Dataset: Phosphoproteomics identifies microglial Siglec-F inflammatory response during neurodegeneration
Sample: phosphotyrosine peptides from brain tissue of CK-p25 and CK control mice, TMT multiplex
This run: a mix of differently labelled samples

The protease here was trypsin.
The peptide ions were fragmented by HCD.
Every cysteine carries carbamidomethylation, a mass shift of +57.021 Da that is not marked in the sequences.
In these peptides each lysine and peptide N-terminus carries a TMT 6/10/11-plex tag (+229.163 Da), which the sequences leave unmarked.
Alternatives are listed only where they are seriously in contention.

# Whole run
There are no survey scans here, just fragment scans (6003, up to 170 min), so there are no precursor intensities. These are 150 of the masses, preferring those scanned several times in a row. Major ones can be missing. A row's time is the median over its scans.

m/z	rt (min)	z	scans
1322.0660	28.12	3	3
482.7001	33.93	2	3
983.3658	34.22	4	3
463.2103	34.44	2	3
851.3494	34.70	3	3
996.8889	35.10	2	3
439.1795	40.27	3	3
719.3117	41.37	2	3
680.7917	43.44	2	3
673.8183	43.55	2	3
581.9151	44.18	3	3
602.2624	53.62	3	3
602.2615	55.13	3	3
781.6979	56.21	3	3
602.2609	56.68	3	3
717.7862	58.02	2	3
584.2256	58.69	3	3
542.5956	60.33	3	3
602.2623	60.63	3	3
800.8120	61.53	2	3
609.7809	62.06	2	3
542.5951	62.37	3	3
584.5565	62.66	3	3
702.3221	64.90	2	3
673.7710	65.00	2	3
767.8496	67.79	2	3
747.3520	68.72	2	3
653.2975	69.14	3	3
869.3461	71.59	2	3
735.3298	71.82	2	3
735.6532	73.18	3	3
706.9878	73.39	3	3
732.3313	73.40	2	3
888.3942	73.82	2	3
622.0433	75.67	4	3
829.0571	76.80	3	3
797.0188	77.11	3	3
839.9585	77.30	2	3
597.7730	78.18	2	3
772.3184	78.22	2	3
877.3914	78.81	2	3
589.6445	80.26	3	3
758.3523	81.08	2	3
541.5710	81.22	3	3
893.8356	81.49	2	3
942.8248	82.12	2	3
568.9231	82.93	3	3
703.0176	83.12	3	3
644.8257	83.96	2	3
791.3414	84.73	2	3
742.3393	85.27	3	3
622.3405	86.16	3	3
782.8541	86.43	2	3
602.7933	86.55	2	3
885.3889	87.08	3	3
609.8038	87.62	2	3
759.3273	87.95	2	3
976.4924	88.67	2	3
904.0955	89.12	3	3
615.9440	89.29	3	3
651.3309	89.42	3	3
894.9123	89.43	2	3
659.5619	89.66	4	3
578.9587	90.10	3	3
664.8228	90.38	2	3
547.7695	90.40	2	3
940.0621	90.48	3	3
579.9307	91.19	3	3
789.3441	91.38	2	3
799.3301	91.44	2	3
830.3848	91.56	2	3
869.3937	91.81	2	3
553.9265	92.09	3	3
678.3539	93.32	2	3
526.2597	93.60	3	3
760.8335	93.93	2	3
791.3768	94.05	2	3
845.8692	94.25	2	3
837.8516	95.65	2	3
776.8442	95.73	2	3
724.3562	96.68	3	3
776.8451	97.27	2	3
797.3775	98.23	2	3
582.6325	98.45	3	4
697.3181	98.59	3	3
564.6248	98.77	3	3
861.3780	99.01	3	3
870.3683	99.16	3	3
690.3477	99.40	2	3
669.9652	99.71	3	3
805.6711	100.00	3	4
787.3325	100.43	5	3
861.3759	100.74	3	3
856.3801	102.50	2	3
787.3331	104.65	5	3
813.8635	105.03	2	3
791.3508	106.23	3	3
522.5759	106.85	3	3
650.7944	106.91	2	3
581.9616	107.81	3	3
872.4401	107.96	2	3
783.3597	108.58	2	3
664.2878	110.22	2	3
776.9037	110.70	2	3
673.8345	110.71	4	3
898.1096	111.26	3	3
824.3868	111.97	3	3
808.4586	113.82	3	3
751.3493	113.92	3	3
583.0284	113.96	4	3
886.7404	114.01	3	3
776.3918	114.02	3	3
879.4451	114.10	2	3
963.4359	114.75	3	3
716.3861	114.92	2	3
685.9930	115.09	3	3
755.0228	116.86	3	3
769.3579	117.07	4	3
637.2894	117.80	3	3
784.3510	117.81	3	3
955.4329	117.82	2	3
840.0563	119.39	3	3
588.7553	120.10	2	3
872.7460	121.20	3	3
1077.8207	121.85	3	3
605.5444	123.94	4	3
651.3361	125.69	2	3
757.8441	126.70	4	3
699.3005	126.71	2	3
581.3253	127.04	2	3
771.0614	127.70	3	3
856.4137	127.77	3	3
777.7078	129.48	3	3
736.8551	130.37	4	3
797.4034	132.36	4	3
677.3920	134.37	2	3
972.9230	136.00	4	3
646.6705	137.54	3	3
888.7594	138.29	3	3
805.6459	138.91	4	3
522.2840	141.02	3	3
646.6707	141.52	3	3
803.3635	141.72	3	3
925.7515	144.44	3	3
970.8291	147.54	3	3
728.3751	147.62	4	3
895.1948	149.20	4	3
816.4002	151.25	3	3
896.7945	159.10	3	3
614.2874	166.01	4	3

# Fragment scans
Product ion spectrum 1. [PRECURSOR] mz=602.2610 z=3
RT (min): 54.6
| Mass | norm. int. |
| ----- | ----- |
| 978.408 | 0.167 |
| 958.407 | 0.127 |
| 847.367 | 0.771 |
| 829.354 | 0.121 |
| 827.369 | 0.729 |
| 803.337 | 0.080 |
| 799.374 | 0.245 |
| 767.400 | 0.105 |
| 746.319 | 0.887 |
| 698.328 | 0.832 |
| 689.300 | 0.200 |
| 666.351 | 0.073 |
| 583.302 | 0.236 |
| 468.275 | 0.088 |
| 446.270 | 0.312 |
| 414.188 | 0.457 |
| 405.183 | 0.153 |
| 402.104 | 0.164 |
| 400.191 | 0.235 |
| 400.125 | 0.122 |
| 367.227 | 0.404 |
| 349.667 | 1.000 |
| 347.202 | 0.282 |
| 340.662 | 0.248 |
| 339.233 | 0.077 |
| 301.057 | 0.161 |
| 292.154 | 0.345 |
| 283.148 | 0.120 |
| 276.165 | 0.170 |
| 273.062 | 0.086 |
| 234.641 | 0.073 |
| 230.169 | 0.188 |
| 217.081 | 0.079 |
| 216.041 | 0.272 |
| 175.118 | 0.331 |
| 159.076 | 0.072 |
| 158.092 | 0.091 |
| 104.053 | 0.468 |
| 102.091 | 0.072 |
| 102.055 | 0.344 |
Peak assignments:
| m/z | ion |
|---|---|
| 175.118 | y1 +R |
| 276.165 | y2 +T |
| 347.202 | y3 +A |
| 446.270 | y4 +V |
| 689.300 | y5 +Y(ph) |
| 746.319 | y6 +G |
| 847.367 | y7 +T |
| 978.408 | y8 +M |
| 367.227 | b1 +H |
| 468.275 | b2 +T |
| 234.641 | b2^2 |
| 583.302 | b3 +D |
| 292.154 | b3^2 |
| 698.328 | b4 +D |
| 349.667 | b4^2 |
| 827.369 | b5 +E |
| 414.188 | b5^2 |
| 958.407 | b6 +M |
| 158.092 | y1-NH3 |
| 829.354 | y7-H2O |
| 283.148 | b3-H2O^2 |
| 340.662 | b4-H2O^2 |
| 405.183 | b5-H2O^2 |
| 339.233 | a1 |
| 799.374 | a5 |
| 159.076 | internal TG |
| 217.081 | internal TD |
| 273.062 | internal GY(ph)-CO |
| 301.057 | internal GY(ph) |
| 400.125 | internal GY(ph)V |
| 402.104 | internal TGY(ph) |
| 102.055 | E immonium |
| 104.053 | M immonium |
| 216.041 | Y(ph) immonium |
| 230.169 | cleaved tag |
Sequences that fit:
#1 HTDDEMTGY(ph)VATR (high, 99%)
Source protein: Mitogen-activated protein kinase 14 (Mapk14, P47811)

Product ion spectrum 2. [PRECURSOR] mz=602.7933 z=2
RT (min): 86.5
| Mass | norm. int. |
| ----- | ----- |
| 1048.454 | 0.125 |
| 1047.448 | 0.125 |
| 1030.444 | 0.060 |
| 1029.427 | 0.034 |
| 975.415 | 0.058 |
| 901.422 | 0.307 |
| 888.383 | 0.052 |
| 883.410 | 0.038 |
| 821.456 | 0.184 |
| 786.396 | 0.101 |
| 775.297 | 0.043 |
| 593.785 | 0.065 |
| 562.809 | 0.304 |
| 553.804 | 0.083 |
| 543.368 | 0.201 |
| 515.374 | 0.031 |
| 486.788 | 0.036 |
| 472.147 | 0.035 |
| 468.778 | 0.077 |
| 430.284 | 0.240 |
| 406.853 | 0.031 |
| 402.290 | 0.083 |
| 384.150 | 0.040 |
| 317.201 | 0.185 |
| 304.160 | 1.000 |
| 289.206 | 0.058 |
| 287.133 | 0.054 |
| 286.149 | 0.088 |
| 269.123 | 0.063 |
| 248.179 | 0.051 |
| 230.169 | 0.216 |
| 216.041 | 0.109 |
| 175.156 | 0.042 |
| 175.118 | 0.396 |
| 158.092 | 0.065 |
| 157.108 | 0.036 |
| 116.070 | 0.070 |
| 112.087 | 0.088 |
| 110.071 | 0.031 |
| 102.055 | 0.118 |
Peak assignments:
| m/z | ion |
|---|---|
| 175.118 | y1 +R |
| 304.160 | y2 +E |
| 775.297 | y5 +LY(ph)D |
| 888.383 | y6 +I |
| 317.201 | b1 +S |
| 430.284 | b2 +I |
| 543.368 | b3 +L |
| 786.396 | b4 +Y(ph) |
| 901.422 | b5 +D |
| 157.108 | y1-H2O |
| 158.092 | y1-NH3 |
| 286.149 | y2-H2O |
| 287.133 | y2-NH3 |
| 883.410 | b5-H2O |
| 289.206 | a1 |
| 402.290 | a2 |
| 515.374 | a3 |
| 553.804 | parent-H3PO4^2 |
| 593.785 | parent-H2O^2 |
| 472.147 | internal LY(ph)D |
| 102.055 | E immonium |
| 112.087 | R-NH3 immonium |
| 216.041 | Y(ph) immonium |
| 230.169 | cleaved tag |
Sequences that fit:
#1 SILY(ph)DER (high, 99%)
Source protein: Proteasome subunit alpha type-2 (Psma2, P49722)

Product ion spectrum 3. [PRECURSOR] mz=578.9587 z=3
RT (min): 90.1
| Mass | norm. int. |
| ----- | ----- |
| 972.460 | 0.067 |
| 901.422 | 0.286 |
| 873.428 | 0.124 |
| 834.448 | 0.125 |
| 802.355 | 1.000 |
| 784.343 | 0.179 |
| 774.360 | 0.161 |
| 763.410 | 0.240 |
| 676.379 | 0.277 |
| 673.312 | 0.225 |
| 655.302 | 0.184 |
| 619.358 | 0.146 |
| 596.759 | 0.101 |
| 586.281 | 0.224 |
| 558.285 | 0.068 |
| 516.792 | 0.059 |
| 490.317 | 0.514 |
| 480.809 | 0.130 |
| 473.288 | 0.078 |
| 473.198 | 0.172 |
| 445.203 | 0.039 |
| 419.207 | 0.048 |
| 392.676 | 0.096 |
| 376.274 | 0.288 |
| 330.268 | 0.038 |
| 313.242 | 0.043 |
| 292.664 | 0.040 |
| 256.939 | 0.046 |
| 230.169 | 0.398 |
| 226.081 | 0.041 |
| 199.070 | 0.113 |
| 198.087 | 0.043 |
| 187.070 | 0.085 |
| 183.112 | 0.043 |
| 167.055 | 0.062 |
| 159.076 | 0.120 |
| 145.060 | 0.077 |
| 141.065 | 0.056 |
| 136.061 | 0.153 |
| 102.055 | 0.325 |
Peak assignments:
| m/z | ion |
|---|---|
| 376.274 | y1 +K |
| 490.317 | y2 +N |
| 619.358 | y3 +E |
| 676.379 | y4 +G |
| 763.410 | y5 +S |
| 834.448 | y6 +A |
| 473.198 | b1 +Y(ph) |
| 586.281 | b2 +L |
| 673.312 | b3 +S |
| 802.355 | b4 +E |
| 901.422 | b5 +V |
| 972.460 | b6 +A |
| 473.288 | y2-NH3 |
| 655.302 | b3-H2O |
| 784.343 | b4-H2O |
| 445.203 | a1 |
| 558.285 | a2 |
| 774.360 | a4 |
| 873.428 | a5 |
| 141.065 | internal AS-H2O |
| 145.060 | internal SG |
| 159.076 | internal AS |
| 187.070 | internal GE |
| 102.055 | E immonium |
| 230.169 | cleaved tag |
Sequences that fit:
#1 Y(ph)LSEVASGENK (high, 99%)
Source protein: 14-3-3 protein beta/alpha (Ywhab, Q9CQV8)

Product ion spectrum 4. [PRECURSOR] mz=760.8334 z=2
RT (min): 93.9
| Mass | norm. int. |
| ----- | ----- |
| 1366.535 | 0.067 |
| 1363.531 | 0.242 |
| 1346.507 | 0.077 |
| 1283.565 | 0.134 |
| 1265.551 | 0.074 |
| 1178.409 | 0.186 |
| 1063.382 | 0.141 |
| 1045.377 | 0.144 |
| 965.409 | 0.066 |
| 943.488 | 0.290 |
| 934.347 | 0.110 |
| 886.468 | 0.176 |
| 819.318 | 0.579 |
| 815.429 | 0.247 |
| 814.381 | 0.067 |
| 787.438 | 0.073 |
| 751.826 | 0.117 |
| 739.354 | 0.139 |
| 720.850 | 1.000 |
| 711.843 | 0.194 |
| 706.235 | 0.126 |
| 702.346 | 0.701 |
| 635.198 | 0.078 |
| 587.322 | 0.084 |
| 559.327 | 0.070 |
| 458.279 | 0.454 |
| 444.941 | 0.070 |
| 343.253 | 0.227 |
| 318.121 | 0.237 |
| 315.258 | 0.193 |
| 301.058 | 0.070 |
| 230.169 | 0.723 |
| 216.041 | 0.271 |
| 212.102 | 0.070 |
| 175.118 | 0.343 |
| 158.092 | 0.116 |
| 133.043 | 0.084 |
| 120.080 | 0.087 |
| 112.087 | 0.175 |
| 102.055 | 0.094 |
Peak assignments:
| m/z | ion |
|---|---|
| 175.118 | y1 +R |
| 635.198 | y4 +GY(ph)C |
| 706.235 | y5 +A |
| 819.318 | y6 +L |
| 934.347 | y7 +D |
| 1063.382 | y8 +E |
| 1178.409 | y9 +D |
| 343.253 | b1 +L |
| 458.279 | b2 +D |
| 587.322 | b3 +E |
| 702.346 | b4 +D |
| 815.429 | b5 +L |
| 886.468 | b6 +A |
| 943.488 | b7 +G |
| 158.092 | y1-NH3 |
| 318.121 | y2-NH3 |
| 1045.377 | y8-H2O |
| 315.258 | a1 |
| 559.327 | a3 |
| 787.438 | a5 |
| 711.843 | parent-H3PO4^2 |
| 751.826 | parent-H2O^2 |
| 301.058 | internal GY(ph) |
| 102.055 | E immonium |
| 112.087 | R-NH3 immonium |
| 133.043 | C(cam) immonium |
| 216.041 | Y(ph) immonium |
| 230.169 | cleaved tag |
Sequences that fit:
#1 LDEDLAGY(ph)CR (high, 99%)
Source protein: 2',3'-cyclic-nucleotide 3'-phosphodiesterase (Cnp, P16330)

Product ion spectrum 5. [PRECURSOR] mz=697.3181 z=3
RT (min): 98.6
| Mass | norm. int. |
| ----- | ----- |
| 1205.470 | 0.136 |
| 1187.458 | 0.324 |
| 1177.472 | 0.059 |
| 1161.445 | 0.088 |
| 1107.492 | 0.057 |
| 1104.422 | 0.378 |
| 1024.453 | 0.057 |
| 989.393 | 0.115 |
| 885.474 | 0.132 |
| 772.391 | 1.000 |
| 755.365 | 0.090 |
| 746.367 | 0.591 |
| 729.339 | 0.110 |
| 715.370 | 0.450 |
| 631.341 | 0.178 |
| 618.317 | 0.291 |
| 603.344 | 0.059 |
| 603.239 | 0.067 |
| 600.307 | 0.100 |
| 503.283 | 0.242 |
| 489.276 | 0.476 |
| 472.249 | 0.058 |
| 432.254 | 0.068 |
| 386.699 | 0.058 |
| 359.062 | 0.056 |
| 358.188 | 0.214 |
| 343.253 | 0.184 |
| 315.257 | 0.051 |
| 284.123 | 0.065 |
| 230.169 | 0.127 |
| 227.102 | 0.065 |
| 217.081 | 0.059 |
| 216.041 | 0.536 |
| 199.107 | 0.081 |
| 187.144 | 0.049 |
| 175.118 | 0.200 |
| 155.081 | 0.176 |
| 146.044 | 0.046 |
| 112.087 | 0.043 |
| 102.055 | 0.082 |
Peak assignments:
| m/z | ion |
|---|---|
| 175.118 | y1 +R |
| 432.254 | y4 +GSL |
| 489.276 | y5 +G |
| 618.317 | y6 +E |
| 715.370 | y7 +P |
| 358.188 | y7^2 |
| 772.391 | y8 +G |
| 386.699 | y8^2 |
| 885.474 | y9 +I |
| 343.253 | b1 +L |
| 503.283 | b2 +C |
| 631.341 | b3 +Q |
| 746.367 | b4 +D |
| 989.393 | b5 +Y(ph) |
| 1104.422 | b6 +D |
| 1205.470 | b7 +T |
| 472.249 | y5-NH3 |
| 600.307 | y6-H2O |
| 755.365 | y8-NH3 |
| 729.339 | b4-NH3 |
| 1187.458 | b7-H2O |
| 315.257 | a1 |
| 603.344 | a3 |
| 1177.472 | a7 |
| 155.081 | internal GP |
| 199.107 | internal PE-CO |
| 217.081 | internal DT |
| 227.102 | internal PE |
| 284.123 | internal GPE |
| 359.062 | internal DY(ph) |
| 102.055 | E immonium |
| 112.087 | R-NH3 immonium |
| 216.041 | Y(ph) immonium |
| 230.169 | cleaved tag |
Sequences that fit:
#1 LCQDY(ph)DTIGPEGGSLR (high, 99%)
Source protein: Ankyrin-1 (Ank1, Q02357)

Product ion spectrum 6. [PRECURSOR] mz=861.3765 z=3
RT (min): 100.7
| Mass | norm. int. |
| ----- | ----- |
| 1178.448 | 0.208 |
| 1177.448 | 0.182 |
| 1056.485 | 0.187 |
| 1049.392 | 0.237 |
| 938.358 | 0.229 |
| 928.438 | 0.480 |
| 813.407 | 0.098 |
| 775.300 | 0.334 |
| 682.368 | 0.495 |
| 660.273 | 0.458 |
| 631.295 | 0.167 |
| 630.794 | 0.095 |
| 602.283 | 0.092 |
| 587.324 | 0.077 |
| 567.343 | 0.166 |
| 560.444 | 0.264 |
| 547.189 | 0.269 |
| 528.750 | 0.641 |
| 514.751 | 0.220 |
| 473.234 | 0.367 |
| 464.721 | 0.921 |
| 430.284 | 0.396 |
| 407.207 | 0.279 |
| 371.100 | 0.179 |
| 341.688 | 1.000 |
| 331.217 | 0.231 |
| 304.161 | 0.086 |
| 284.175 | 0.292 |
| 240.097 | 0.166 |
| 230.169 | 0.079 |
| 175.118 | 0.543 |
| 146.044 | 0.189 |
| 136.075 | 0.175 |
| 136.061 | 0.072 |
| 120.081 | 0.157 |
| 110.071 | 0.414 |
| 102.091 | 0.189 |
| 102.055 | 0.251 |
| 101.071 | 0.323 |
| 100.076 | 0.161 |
Peak assignments:
| m/z | ion |
|---|---|
| 175.118 | y1 +R |
| 304.161 | y2 +E |
| 547.189 | y3 +Y(ph) |
| 660.273 | y4 +I |
| 775.300 | y5 +D |
| 938.358 | y6 +Y |
| 331.217 | b1 +T |
| 430.284 | b2 +V |
| 567.343 | b3 +H |
| 284.175 | b3^2 |
| 682.368 | b4 +D |
| 341.688 | b4^2 |
| 813.407 | b5 +M |
| 407.207 | b5^2 |
| 928.438 | b6 +D |
| 464.721 | b6^2 |
| 1056.485 | b7 +Q |
| 528.750 | b7^2 |
| 602.283 | b8^2 +F |
| 630.794 | b9^2 +G |
| 1049.392 | y7-NH3 |
| 1177.448 | y8-NH3 |
| 101.071 | Q immonium |
| 102.055 | E immonium |
| 110.071 | H immonium |
| 120.081 | F immonium |
| 136.075 | Y immonium |
| 230.169 | cleaved tag |
| 1178.448 | y8-NH3+i |
Sequences that fit:
#1 TVHDMDQFGQQQYDIY(ph)ER (high, 99%)
Source protein: Plakophilin-4 (Pkp4, Q68FH0)

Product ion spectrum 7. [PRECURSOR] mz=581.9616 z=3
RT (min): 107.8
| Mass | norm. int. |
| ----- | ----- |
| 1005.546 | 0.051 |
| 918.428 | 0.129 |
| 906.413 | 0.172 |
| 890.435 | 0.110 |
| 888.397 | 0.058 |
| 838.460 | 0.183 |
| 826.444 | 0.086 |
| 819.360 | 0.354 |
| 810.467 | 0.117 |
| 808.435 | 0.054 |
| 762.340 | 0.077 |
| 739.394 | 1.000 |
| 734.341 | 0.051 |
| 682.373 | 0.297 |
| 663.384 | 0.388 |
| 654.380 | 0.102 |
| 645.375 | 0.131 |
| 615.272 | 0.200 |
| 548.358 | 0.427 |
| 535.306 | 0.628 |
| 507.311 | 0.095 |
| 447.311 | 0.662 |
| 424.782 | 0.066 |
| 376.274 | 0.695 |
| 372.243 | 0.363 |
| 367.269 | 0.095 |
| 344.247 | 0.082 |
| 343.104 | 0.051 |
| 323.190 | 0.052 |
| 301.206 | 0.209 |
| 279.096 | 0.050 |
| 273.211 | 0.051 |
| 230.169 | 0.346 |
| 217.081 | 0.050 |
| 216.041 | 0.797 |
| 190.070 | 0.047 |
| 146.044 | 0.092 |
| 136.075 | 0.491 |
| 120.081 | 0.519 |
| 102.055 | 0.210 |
Peak assignments:
| m/z | ion |
|---|---|
| 376.274 | y1 +K |
| 447.311 | y2 +A |
| 548.358 | y3 +T |
| 663.384 | y4 +D |
| 906.413 | y5 +Y(ph) |
| 301.206 | b1 +A |
| 372.243 | b2 +A |
| 535.306 | b3 +Y |
| 682.373 | b4 +F |
| 739.394 | b5 +G |
| 838.460 | b6 +V |
| 645.375 | y4-H2O |
| 323.190 | y4-H2O^2 |
| 888.397 | y5-H2O |
| 273.211 | a1 |
| 344.247 | a2 |
| 507.311 | a3 |
| 654.380 | a4 |
| 810.467 | a6 |
| 217.081 | internal DT |
| 343.104 | internal VY(ph) |
| 120.081 | F immonium |
| 136.075 | Y immonium |
| 216.041 | Y(ph) immonium |
| 230.169 | cleaved tag |
Sequences that fit:
#1 AAYFGVY(ph)DTAK (fairly high, 95%)
Source protein: ADP/ATP translocase 1 (Slc25a4, P48962)

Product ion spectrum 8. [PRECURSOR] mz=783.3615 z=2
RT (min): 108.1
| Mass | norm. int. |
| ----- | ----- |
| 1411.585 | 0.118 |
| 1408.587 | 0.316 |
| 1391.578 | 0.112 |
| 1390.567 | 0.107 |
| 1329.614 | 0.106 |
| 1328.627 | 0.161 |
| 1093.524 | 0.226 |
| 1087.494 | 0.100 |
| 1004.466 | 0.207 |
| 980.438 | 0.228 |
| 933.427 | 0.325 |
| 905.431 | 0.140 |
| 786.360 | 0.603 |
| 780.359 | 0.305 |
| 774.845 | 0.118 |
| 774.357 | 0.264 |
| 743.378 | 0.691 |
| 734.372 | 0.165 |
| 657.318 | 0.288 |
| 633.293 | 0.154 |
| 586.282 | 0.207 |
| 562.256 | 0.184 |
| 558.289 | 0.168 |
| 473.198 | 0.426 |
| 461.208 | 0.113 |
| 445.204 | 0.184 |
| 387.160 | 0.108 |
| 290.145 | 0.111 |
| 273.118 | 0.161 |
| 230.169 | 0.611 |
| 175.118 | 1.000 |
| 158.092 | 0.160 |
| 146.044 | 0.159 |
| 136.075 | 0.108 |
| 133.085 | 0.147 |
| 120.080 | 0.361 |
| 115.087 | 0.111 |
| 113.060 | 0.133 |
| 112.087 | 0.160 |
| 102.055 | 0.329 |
Peak assignments:
| m/z | ion |
|---|---|
| 175.118 | y1 +R |
| 290.145 | y2 +D |
| 461.208 | y4 +GN |
| 562.256 | y5 +T |
| 633.293 | y6 +A |
| 780.359 | y7 +F |
| 980.438 | y9 +AE |
| 1093.524 | y10 +L |
| 473.198 | b1 +Y(ph) |
| 586.282 | b2 +L |
| 657.318 | b3 +A |
| 786.360 | b4 +E |
| 933.427 | b5 +F |
| 1004.466 | b6 +A |
| 158.092 | y1-NH3 |
| 273.118 | y2-NH3 |
| 387.160 | y3-NH3 |
| 1087.494 | b7-H2O |
| 445.204 | a1 |
| 558.289 | a2 |
| 905.431 | a5 |
| 734.372 | parent-H3PO4^2 |
| 774.357 | parent-H2O^2 |
| 774.845 | parent-NH3^2 |
| 102.055 | E immonium |
| 112.087 | R-NH3 immonium |
| 120.080 | F immonium |
| 136.075 | Y immonium |
| 230.169 | cleaved tag |
Sequences that fit:
#1 Y(ph)LAEFATGNDR (high, 99%)
Source protein: 14-3-3 protein epsilon (Ywhae, P62259)

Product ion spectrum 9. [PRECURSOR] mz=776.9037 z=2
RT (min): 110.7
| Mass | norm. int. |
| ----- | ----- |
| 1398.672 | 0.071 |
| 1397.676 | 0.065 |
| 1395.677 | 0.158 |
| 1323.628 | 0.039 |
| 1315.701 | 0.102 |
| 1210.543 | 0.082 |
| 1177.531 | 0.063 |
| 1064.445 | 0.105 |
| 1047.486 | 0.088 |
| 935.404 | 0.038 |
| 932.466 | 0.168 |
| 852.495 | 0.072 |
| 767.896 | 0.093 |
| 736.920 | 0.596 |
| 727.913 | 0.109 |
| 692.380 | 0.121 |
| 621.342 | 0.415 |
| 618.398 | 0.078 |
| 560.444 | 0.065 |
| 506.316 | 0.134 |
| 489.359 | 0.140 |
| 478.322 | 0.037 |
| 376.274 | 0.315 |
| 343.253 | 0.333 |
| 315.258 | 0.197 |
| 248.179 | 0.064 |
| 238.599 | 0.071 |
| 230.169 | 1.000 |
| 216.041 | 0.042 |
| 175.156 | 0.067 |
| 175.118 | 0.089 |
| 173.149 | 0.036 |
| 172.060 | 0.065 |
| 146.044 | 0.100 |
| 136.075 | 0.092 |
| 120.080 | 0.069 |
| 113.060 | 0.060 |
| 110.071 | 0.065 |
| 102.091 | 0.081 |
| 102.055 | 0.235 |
Peak assignments:
| m/z | ion |
|---|---|
| 376.274 | y1 +K |
| 489.359 | y2 +L |
| 618.398 | y3 +E |
| 932.466 | y5 +AY(ph) |
| 1047.486 | y6 +D |
| 1210.543 | y7 +Y |
| 343.253 | b1 +L |
| 506.316 | b2 +Y |
| 621.342 | b3 +D |
| 692.380 | b4 +A |
| 935.404 | b5 +Y(ph) |
| 1064.445 | b6 +E |
| 1177.531 | b7 +L |
| 315.258 | a1 |
| 478.322 | a2 |
| 727.913 | parent-H3PO4^2 |
| 767.896 | parent-H2O^2 |
| 102.055 | E immonium |
| 136.075 | Y immonium |
| 216.041 | Y(ph) immonium |
| 230.169 | cleaved tag |
Sequences that fit:
#1 LYDAY(ph)ELK (high, 99%)
Source protein: Annexin A5 (Anxa5, P48036)

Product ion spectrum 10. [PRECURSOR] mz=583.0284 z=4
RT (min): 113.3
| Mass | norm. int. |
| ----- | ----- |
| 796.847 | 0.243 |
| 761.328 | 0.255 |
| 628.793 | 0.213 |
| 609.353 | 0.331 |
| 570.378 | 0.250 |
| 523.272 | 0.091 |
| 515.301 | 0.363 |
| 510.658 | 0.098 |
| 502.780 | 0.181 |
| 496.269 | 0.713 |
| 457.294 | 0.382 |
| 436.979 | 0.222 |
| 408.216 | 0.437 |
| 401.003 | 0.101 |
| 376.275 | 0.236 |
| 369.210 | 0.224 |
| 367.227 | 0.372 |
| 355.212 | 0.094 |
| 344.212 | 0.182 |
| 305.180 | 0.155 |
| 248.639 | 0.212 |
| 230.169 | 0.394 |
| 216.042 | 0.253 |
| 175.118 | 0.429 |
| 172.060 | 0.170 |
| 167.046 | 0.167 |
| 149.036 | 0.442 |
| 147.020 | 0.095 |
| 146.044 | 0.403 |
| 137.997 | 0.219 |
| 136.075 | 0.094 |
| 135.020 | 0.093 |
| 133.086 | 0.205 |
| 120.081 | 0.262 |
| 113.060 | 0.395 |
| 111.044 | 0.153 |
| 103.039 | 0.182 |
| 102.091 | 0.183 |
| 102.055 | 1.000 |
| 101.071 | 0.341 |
Peak assignments:
| m/z | ion |
|---|---|
| 175.118 | y1 +R |
| 502.780 | y6^2 |
| 761.328 | y9^2 +NCY(ph) |
| 796.847 | y10^2 +A |
| 367.227 | b1 +H |
| 496.269 | b2 +E |
| 248.639 | b2^2 |
| 609.353 | b3 +L |
| 305.180 | b3^2 |
| 369.210 | b4^2 +Q |
| 101.071 | Q immonium |
| 102.055 | E immonium |
| 136.075 | Y immonium |
| 216.042 | Y(ph) immonium |
| 230.169 | cleaved tag |
Sequences that fit:
#1 HELQANCY(ph)EEVKDR (high, 99%)
Source protein: Cofilin-1 (Cfl1, P18760)

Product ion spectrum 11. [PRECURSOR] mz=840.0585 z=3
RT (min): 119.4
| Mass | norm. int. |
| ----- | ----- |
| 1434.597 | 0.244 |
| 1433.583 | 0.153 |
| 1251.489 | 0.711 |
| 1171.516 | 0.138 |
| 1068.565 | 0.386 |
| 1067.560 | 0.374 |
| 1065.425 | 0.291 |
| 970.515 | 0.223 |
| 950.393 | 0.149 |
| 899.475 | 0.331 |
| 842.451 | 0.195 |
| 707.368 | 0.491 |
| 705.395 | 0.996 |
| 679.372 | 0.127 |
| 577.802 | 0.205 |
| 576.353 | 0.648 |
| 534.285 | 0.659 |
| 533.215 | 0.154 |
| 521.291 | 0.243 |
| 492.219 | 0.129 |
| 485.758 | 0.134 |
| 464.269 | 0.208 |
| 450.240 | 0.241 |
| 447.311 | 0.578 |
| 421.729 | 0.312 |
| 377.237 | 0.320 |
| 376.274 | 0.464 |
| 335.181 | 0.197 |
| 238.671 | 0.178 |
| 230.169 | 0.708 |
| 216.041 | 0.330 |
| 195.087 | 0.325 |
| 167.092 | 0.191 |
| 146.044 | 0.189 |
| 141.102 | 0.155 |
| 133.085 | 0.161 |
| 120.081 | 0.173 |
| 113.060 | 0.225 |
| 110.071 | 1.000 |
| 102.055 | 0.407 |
Peak assignments:
| m/z | ion |
|---|---|
| 376.274 | y1 +K |
| 447.311 | y2 +A |
| 576.353 | y3 +E |
| 705.395 | y4 +E |
| 842.451 | y5 +H |
| 421.729 | y5^2 |
| 899.475 | y6 +G |
| 450.240 | y6^2 |
| 970.515 | y7 +A |
| 485.758 | y7^2 |
| 1067.560 | y8 +P |
| 534.285 | y8^2 |
| 577.802 | y9^2 +S |
| 377.237 | b1 +F |
| 464.269 | b2 +S |
| 521.291 | b3 +G |
| 707.368 | b4 +W |
| 950.393 | b5 +Y(ph) |
| 1065.425 | b6 +D |
| 1251.489 | b8 +AD |
| 1433.583 | b10-H2O |
| 679.372 | a4 |
| 167.092 | internal GH-CO |
| 195.087 | internal GH |
| 492.219 | internal PAGHE |
| 102.055 | E immonium |
| 110.071 | H immonium |
| 120.081 | F immonium |
| 216.041 | Y(ph) immonium |
| 230.169 | cleaved tag |
| 1068.565 | y8+i |
| 1434.597 | b10-H2O+i |
Sequences that fit:
#1 FSGWY(ph)DADLSPAGHEEAK (high, 99%)
Source protein: Phosphoglycerate mutase 1 (Pgam1, Q9DBJ1)

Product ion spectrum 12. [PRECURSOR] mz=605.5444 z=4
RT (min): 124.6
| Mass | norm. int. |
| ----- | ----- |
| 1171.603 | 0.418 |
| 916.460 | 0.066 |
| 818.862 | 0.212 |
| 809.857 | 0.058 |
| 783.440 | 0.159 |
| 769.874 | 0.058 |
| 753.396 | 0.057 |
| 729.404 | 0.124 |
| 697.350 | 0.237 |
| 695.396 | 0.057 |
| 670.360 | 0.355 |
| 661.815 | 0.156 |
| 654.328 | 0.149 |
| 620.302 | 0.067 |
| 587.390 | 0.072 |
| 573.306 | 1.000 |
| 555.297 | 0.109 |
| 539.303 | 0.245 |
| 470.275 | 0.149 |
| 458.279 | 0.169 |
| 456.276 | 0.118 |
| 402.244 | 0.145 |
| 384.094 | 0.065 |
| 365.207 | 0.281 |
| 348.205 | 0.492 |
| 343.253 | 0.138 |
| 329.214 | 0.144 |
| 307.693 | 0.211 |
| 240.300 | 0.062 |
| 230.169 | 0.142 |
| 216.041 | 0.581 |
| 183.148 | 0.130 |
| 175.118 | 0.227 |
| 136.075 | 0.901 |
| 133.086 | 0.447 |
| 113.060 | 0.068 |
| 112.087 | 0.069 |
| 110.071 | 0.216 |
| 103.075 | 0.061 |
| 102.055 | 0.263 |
Peak assignments:
| m/z | ion |
|---|---|
| 175.118 | y1 +R |
| 695.396 | y5 |
| 348.205 | y5^2 |
| 697.350 | y11^2 |
| 818.862 | y12^2 +Y(ph) |
| 343.253 | b1 +I |
| 458.279 | b2 +D |
| 573.306 | b3 +D |
| 670.360 | b4 +P |
| 783.440 | b5 +I |
| 809.857 | y12-H2O^2 |
| 555.297 | b3-H2O |
| 110.071 | H immonium |
| 112.087 | R-NH3 immonium |
| 136.075 | Y immonium |
| 216.041 | Y(ph) immonium |
| 230.169 | cleaved tag |
Sequences that fit:
#1 IDDPIY(ph)GTYYVDHINRR (medium, 70%)
#2 IDDPIYGTYY(ph)VDHINRR (very low, 10%)
#3 IDDPIYGTY(ph)YVDHINRR (very low, 10%)
#4 IDDPIYGT(ph)YYVDHINRR (very low, 10%)
The site of the modification is ambiguous.
Source protein: Membrane-associated guanylate kinase, WW and PDZ domain-containing protein 2 (Magi2, Q9WVQ1)

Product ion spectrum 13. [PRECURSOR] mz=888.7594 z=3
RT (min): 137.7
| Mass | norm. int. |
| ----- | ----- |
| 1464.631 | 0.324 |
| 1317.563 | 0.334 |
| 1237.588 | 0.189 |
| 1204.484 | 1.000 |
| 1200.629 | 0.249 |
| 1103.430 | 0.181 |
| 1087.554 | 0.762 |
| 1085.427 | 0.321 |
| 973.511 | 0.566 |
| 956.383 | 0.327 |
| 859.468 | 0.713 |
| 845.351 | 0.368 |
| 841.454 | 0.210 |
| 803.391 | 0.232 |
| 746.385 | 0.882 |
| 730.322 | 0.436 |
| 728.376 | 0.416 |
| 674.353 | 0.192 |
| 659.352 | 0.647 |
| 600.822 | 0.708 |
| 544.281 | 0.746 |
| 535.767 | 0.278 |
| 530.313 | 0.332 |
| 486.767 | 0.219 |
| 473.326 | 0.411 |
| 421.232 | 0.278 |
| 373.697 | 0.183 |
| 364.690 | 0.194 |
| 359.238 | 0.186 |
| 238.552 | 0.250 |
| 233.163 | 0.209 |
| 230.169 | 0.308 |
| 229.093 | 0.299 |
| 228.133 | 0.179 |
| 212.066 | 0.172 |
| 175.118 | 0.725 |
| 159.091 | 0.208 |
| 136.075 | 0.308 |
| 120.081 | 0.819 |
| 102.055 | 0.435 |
Peak assignments:
| m/z | ion |
|---|---|
| 175.118 | y1 +R |
| 359.238 | y3 +AL |
| 730.322 | y5 +Y(ph)Q |
| 845.351 | y6 +D |
| 1103.430 | y8 +EE |
| 1204.484 | y9 +T |
| 1317.563 | y10 +I |
| 1464.631 | y11 +F |
| 530.313 | b3 +SVN |
| 659.352 | b4 +E |
| 746.385 | b5 +S |
| 859.468 | b6 +L |
| 973.511 | b7 +N |
| 1087.554 | b8 +N |
| 1200.629 | b9 +L |
| 956.383 | y7-H2O |
| 1085.427 | y8-H2O |
| 728.376 | b5-H2O |
| 841.454 | b6-H2O |
| 228.133 | internal LN |
| 229.093 | internal NN |
| 102.055 | E immonium |
| 120.081 | F immonium |
| 136.075 | Y immonium |
| 230.169 | cleaved tag |
Sequences that fit:
#1 SVNESLNNLFITEEDY(ph)QALR (high, 99%)
Source protein: Clathrin heavy chain 1 (Cltc, Q68FD5)

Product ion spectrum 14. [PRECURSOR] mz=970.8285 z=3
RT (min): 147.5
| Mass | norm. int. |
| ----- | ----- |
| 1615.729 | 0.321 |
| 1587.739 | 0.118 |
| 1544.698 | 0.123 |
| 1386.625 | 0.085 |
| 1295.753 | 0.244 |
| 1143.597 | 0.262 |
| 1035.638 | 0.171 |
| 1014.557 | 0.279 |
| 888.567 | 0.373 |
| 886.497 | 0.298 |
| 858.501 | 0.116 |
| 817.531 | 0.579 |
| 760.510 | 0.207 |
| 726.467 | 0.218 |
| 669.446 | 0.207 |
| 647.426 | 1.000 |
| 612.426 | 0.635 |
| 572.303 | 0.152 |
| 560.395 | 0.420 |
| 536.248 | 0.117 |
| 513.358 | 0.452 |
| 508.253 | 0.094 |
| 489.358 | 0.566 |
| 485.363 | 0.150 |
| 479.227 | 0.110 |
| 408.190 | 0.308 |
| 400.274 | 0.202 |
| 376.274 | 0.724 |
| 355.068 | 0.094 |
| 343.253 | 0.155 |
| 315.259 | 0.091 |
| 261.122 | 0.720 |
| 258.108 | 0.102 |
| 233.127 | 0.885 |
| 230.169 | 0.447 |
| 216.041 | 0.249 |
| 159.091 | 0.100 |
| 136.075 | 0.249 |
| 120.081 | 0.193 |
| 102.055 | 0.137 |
Peak assignments:
| m/z | ion |
|---|---|
| 376.274 | y1 +K |
| 489.358 | y2 +L |
| 560.395 | y3 +A |
| 647.426 | y4 +S |
| 760.510 | y5 +I |
| 817.531 | y6 +G |
| 888.567 | y7 +A |
| 1035.638 | y8 +F |
| 1295.753 | y10 +PY |
| 343.253 | b1 +I |
| 400.274 | b2 +G |
| 513.358 | b3 +I |
| 612.426 | b4 +V |
| 669.446 | b5 +G |
| 726.467 | b6 +G |
| 886.497 | b7 +C |
| 1014.557 | b8 +Q |
| 1143.597 | b9 +E |
| 1386.625 | b10 +Y(ph) |
| 1544.698 | b12 +TG |
| 1615.729 | b13 +A |
| 315.259 | a1 |
| 485.363 | a3 |
| 858.501 | a7 |
| 1587.739 | a13 |
| 233.127 | internal PY-CO |
| 258.108 | internal QE |
| 261.122 | internal PY |
| 408.190 | internal PYF |
| 479.227 | internal APYF |
| 536.248 | internal PYFAG |
| 102.055 | E immonium |
| 120.081 | F immonium |
| 136.075 | Y immonium |
| 216.041 | Y(ph) immonium |
| 230.169 | cleaved tag |
Sequences that fit:
#1 IGIVGGCQEY(ph)TGAPYFAGISALK (high, 98%)
Source protein: ATP-dependent (S)-NAD(P)H-hydrate dehydratase (Naxd, Q9CZ42)

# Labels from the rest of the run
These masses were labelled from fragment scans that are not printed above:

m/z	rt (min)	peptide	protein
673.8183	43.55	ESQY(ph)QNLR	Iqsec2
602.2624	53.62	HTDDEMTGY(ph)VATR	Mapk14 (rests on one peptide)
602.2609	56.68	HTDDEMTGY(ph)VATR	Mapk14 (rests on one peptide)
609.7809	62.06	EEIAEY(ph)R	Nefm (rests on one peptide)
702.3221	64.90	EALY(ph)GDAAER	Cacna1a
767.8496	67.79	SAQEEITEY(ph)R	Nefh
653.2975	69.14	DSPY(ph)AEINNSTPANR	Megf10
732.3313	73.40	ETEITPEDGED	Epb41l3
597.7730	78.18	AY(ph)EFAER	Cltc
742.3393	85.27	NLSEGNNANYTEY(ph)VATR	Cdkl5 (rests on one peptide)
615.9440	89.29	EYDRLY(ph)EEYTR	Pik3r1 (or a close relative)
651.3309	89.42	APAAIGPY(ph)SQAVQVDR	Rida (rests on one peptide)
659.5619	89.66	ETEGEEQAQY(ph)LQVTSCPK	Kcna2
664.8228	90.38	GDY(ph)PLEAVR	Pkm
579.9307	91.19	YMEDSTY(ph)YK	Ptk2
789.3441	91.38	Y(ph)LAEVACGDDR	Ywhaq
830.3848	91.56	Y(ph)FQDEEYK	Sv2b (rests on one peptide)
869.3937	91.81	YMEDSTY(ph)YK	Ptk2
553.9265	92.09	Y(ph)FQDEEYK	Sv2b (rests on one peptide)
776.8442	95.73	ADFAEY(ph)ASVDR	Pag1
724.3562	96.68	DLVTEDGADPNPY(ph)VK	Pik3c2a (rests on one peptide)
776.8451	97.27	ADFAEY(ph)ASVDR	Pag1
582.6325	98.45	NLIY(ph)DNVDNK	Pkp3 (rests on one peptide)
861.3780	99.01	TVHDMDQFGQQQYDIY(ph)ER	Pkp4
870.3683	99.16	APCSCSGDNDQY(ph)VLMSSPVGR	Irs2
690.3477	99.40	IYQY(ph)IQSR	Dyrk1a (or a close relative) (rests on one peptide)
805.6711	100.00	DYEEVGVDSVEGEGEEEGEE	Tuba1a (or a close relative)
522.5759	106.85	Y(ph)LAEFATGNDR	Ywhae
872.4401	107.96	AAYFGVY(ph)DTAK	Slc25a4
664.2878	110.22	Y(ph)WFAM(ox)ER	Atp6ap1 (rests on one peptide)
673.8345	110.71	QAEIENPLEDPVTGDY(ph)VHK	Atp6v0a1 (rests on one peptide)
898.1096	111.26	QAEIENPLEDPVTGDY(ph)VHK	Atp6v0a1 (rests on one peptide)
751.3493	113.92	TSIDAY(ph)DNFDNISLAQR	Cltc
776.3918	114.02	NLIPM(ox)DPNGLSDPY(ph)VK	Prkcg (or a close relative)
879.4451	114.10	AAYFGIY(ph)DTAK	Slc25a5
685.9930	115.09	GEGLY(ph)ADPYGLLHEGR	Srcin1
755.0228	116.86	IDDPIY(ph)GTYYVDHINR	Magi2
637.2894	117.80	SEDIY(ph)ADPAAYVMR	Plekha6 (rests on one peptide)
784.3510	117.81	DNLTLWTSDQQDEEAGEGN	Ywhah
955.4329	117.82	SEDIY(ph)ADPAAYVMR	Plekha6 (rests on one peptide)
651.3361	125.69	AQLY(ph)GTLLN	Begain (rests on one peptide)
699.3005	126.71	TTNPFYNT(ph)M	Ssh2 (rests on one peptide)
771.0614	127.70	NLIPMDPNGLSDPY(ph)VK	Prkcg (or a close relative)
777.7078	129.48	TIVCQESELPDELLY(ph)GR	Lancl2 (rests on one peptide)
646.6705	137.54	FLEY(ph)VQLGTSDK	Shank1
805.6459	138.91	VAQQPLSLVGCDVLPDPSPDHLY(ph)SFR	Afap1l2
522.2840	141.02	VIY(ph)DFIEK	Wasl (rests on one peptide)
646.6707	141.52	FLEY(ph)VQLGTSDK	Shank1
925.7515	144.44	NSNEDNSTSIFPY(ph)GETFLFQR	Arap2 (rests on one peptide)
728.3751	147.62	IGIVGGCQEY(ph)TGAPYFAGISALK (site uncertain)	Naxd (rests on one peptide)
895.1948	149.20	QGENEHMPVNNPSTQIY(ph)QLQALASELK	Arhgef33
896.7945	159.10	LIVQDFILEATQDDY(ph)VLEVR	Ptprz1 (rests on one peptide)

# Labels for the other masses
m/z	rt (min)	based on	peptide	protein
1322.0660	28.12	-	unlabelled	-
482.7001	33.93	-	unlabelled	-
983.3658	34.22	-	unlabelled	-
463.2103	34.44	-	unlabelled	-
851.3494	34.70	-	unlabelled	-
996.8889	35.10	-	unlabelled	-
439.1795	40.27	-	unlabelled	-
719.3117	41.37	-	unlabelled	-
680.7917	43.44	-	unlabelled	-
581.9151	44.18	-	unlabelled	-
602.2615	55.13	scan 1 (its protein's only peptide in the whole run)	HTDDEMTGY(ph)VATR	Mapk14 (rests on one peptide)
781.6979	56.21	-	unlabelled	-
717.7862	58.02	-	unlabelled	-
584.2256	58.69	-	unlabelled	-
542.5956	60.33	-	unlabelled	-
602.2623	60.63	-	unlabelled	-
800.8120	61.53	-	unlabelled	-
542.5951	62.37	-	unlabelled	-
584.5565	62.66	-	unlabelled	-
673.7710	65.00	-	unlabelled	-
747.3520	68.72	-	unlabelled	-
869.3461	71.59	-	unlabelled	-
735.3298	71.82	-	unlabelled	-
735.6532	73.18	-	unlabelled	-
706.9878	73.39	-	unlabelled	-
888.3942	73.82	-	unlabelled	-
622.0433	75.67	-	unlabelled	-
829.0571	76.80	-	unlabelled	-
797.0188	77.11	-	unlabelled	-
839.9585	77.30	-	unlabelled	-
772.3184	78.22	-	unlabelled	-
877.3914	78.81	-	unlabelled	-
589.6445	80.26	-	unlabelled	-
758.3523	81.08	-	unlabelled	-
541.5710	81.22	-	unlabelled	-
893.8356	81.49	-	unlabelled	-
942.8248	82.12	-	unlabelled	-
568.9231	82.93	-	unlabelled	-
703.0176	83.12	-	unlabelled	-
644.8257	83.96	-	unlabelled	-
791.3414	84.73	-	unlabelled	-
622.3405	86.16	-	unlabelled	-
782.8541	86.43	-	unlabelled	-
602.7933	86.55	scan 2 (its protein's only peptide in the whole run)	SILY(ph)DER	Psma2 (rests on one peptide)
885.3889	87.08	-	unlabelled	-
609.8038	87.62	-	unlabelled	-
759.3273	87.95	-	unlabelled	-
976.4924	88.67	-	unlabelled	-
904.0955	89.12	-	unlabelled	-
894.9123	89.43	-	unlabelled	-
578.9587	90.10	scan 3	Y(ph)LSEVASGENK	Ywhab
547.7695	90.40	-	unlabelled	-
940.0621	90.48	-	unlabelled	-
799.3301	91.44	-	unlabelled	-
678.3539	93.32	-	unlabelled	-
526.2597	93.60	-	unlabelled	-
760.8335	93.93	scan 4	LDEDLAGY(ph)CR	Cnp
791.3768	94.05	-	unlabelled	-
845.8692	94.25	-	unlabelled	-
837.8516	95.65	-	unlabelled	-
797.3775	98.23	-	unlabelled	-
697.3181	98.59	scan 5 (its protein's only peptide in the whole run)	LCQDY(ph)DTIGPEGGSLR	Ank1 (rests on one peptide)
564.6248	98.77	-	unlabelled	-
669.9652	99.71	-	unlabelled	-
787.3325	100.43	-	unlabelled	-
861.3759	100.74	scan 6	TVHDMDQFGQQQYDIY(ph)ER	Pkp4
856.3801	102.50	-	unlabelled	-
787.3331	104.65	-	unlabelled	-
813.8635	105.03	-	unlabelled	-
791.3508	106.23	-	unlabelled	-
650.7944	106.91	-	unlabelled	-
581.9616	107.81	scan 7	AAYFGVY(ph)DTAK	Slc25a4
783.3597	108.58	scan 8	Y(ph)LAEFATGNDR	Ywhae
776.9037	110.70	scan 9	LYDAY(ph)ELK	Anxa5
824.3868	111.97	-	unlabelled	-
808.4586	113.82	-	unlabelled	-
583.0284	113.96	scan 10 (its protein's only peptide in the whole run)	HELQANCY(ph)EEVKDR	Cfl1 (rests on one peptide)
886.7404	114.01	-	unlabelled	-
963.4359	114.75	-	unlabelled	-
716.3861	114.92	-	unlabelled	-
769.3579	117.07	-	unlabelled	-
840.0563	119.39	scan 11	FSGWY(ph)DADLSPAGHEEAK	Pgam1
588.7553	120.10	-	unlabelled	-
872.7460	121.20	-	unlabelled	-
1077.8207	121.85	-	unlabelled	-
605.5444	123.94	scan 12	IDDPIY(ph)GTYYVDHINRR (site uncertain)	Magi2
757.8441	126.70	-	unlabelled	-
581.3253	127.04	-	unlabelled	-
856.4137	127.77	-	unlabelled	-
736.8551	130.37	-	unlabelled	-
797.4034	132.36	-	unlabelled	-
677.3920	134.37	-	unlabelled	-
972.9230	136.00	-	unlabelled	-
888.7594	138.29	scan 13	SVNESLNNLFITEEDY(ph)QALR	Cltc
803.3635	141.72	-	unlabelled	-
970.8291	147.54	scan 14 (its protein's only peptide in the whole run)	IGIVGGCQEY(ph)TGAPYFAGISALK	Naxd (rests on one peptide)
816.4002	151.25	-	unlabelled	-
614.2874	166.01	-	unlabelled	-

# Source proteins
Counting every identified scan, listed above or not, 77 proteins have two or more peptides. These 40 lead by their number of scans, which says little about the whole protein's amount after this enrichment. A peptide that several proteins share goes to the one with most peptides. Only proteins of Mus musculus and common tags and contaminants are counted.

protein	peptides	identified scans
SH2 domain-containing adapter protein F (Shf, Q8CG80)	3	111
Alpha-enolase (Eno1, P17182) (or a close relative)	3	43
Tyrosine-protein kinase Fyn (Fyn, P39688)	4	41
Potassium voltage-gated channel subfamily A member 2 (Kcna2, P63141)	2	40
Rho guanine nucleotide exchange factor 33 (Arhgef33, Q8BW86)	2	35
14-3-3 protein zeta/delta (Ywhaz, P63101)	3	34
14-3-3 protein epsilon (Ywhae, P62259)	5	29
Dihydropyrimidinase-related protein 2 (Dpysl2, O08553)	3	23
Tyrosine-protein kinase Lyn (Lyn, P25911)	3	23
cAMP-dependent protein kinase type I-beta regulatory subunit (Prkar1b, P12849)	2	22
Phosphoprotein associated with glycosphingolipid-enriched microdomains 1 (Pag1, Q3U1F9)	4	20
Focal adhesion kinase 1 (Ptk2, P34152)	2	20
Tubulin alpha-1A chain (Tuba1a, P68369) (or a close relative)	7	19
Membrane-associated guanylate kinase, WW and PDZ domain-containing protein 2 (Magi2, Q9WVQ1)	2	16
Prohibitin 1 (Phb1, P67778)	2	15
Phosphatidylinositol 3-kinase regulatory subunit alpha (Pik3r1, P26450) (or a close relative)	2	14
Histone H4 (H4c1, P62806)	5	13
Clathrin heavy chain 1 (Cltc, Q68FD5)	4	13
ADP/ATP translocase 1 (Slc25a4, P48962)	4	12
Albumin (ALB, P02769, Bos taurus), a common contaminant	4	12
SH3 and multiple ankyrin repeat domains protein 1 (Shank1, D3YZU1)	3	12
Breast cancer anti-estrogen resistance protein 1 (Bcar1, Q61140)	3	12
14-3-3 protein gamma (Ywhag, P61982)	2	11
ADP/ATP translocase 2 (Slc25a5, P51881)	2	11
Protein kinase C gamma type (Prkcg, P63318)	2	11
Actin filament-associated protein 1-like 2 (Afap1l2, Q5DTU0)	2	11
Neurofilament heavy polypeptide (Nefh, P19246)	3	10
Sodium/potassium-transporting ATPase subunit alpha-1 (Atp1a1, Q8VDN2)	2	10
SRC kinase signaling inhibitor 1 (Srcin1, Q9QWI6)	2	10
14-3-3 protein theta (Ywhaq, P68254)	2	10
Pyruvate kinase PKM (Pkm, P52480)	5	9
Phosphoglycerate mutase 1 (Pgam1, Q9DBJ1)	4	9
14-3-3 protein beta/alpha (Ywhab, Q9CQV8)	2	9
IQ motif and SEC7 domain-containing protein 2 (Iqsec2, Q5DU25)	2	9
Insulin receptor substrate 2 (Irs2, P81122)	4	8
SH3 and multiple ankyrin repeat domains protein 2 (Shank2, Q80Z38)	3	8
Synaptic vesicle glycoprotein 2A (Sv2a, Q9JIS5)	2	8
Caskin-1 (Caskin1, Q6P9K8)	2	8
Plakophilin-4 (Pkp4, Q68FH0)	2	8
14-3-3 protein eta (Ywhah, P68510)	3	7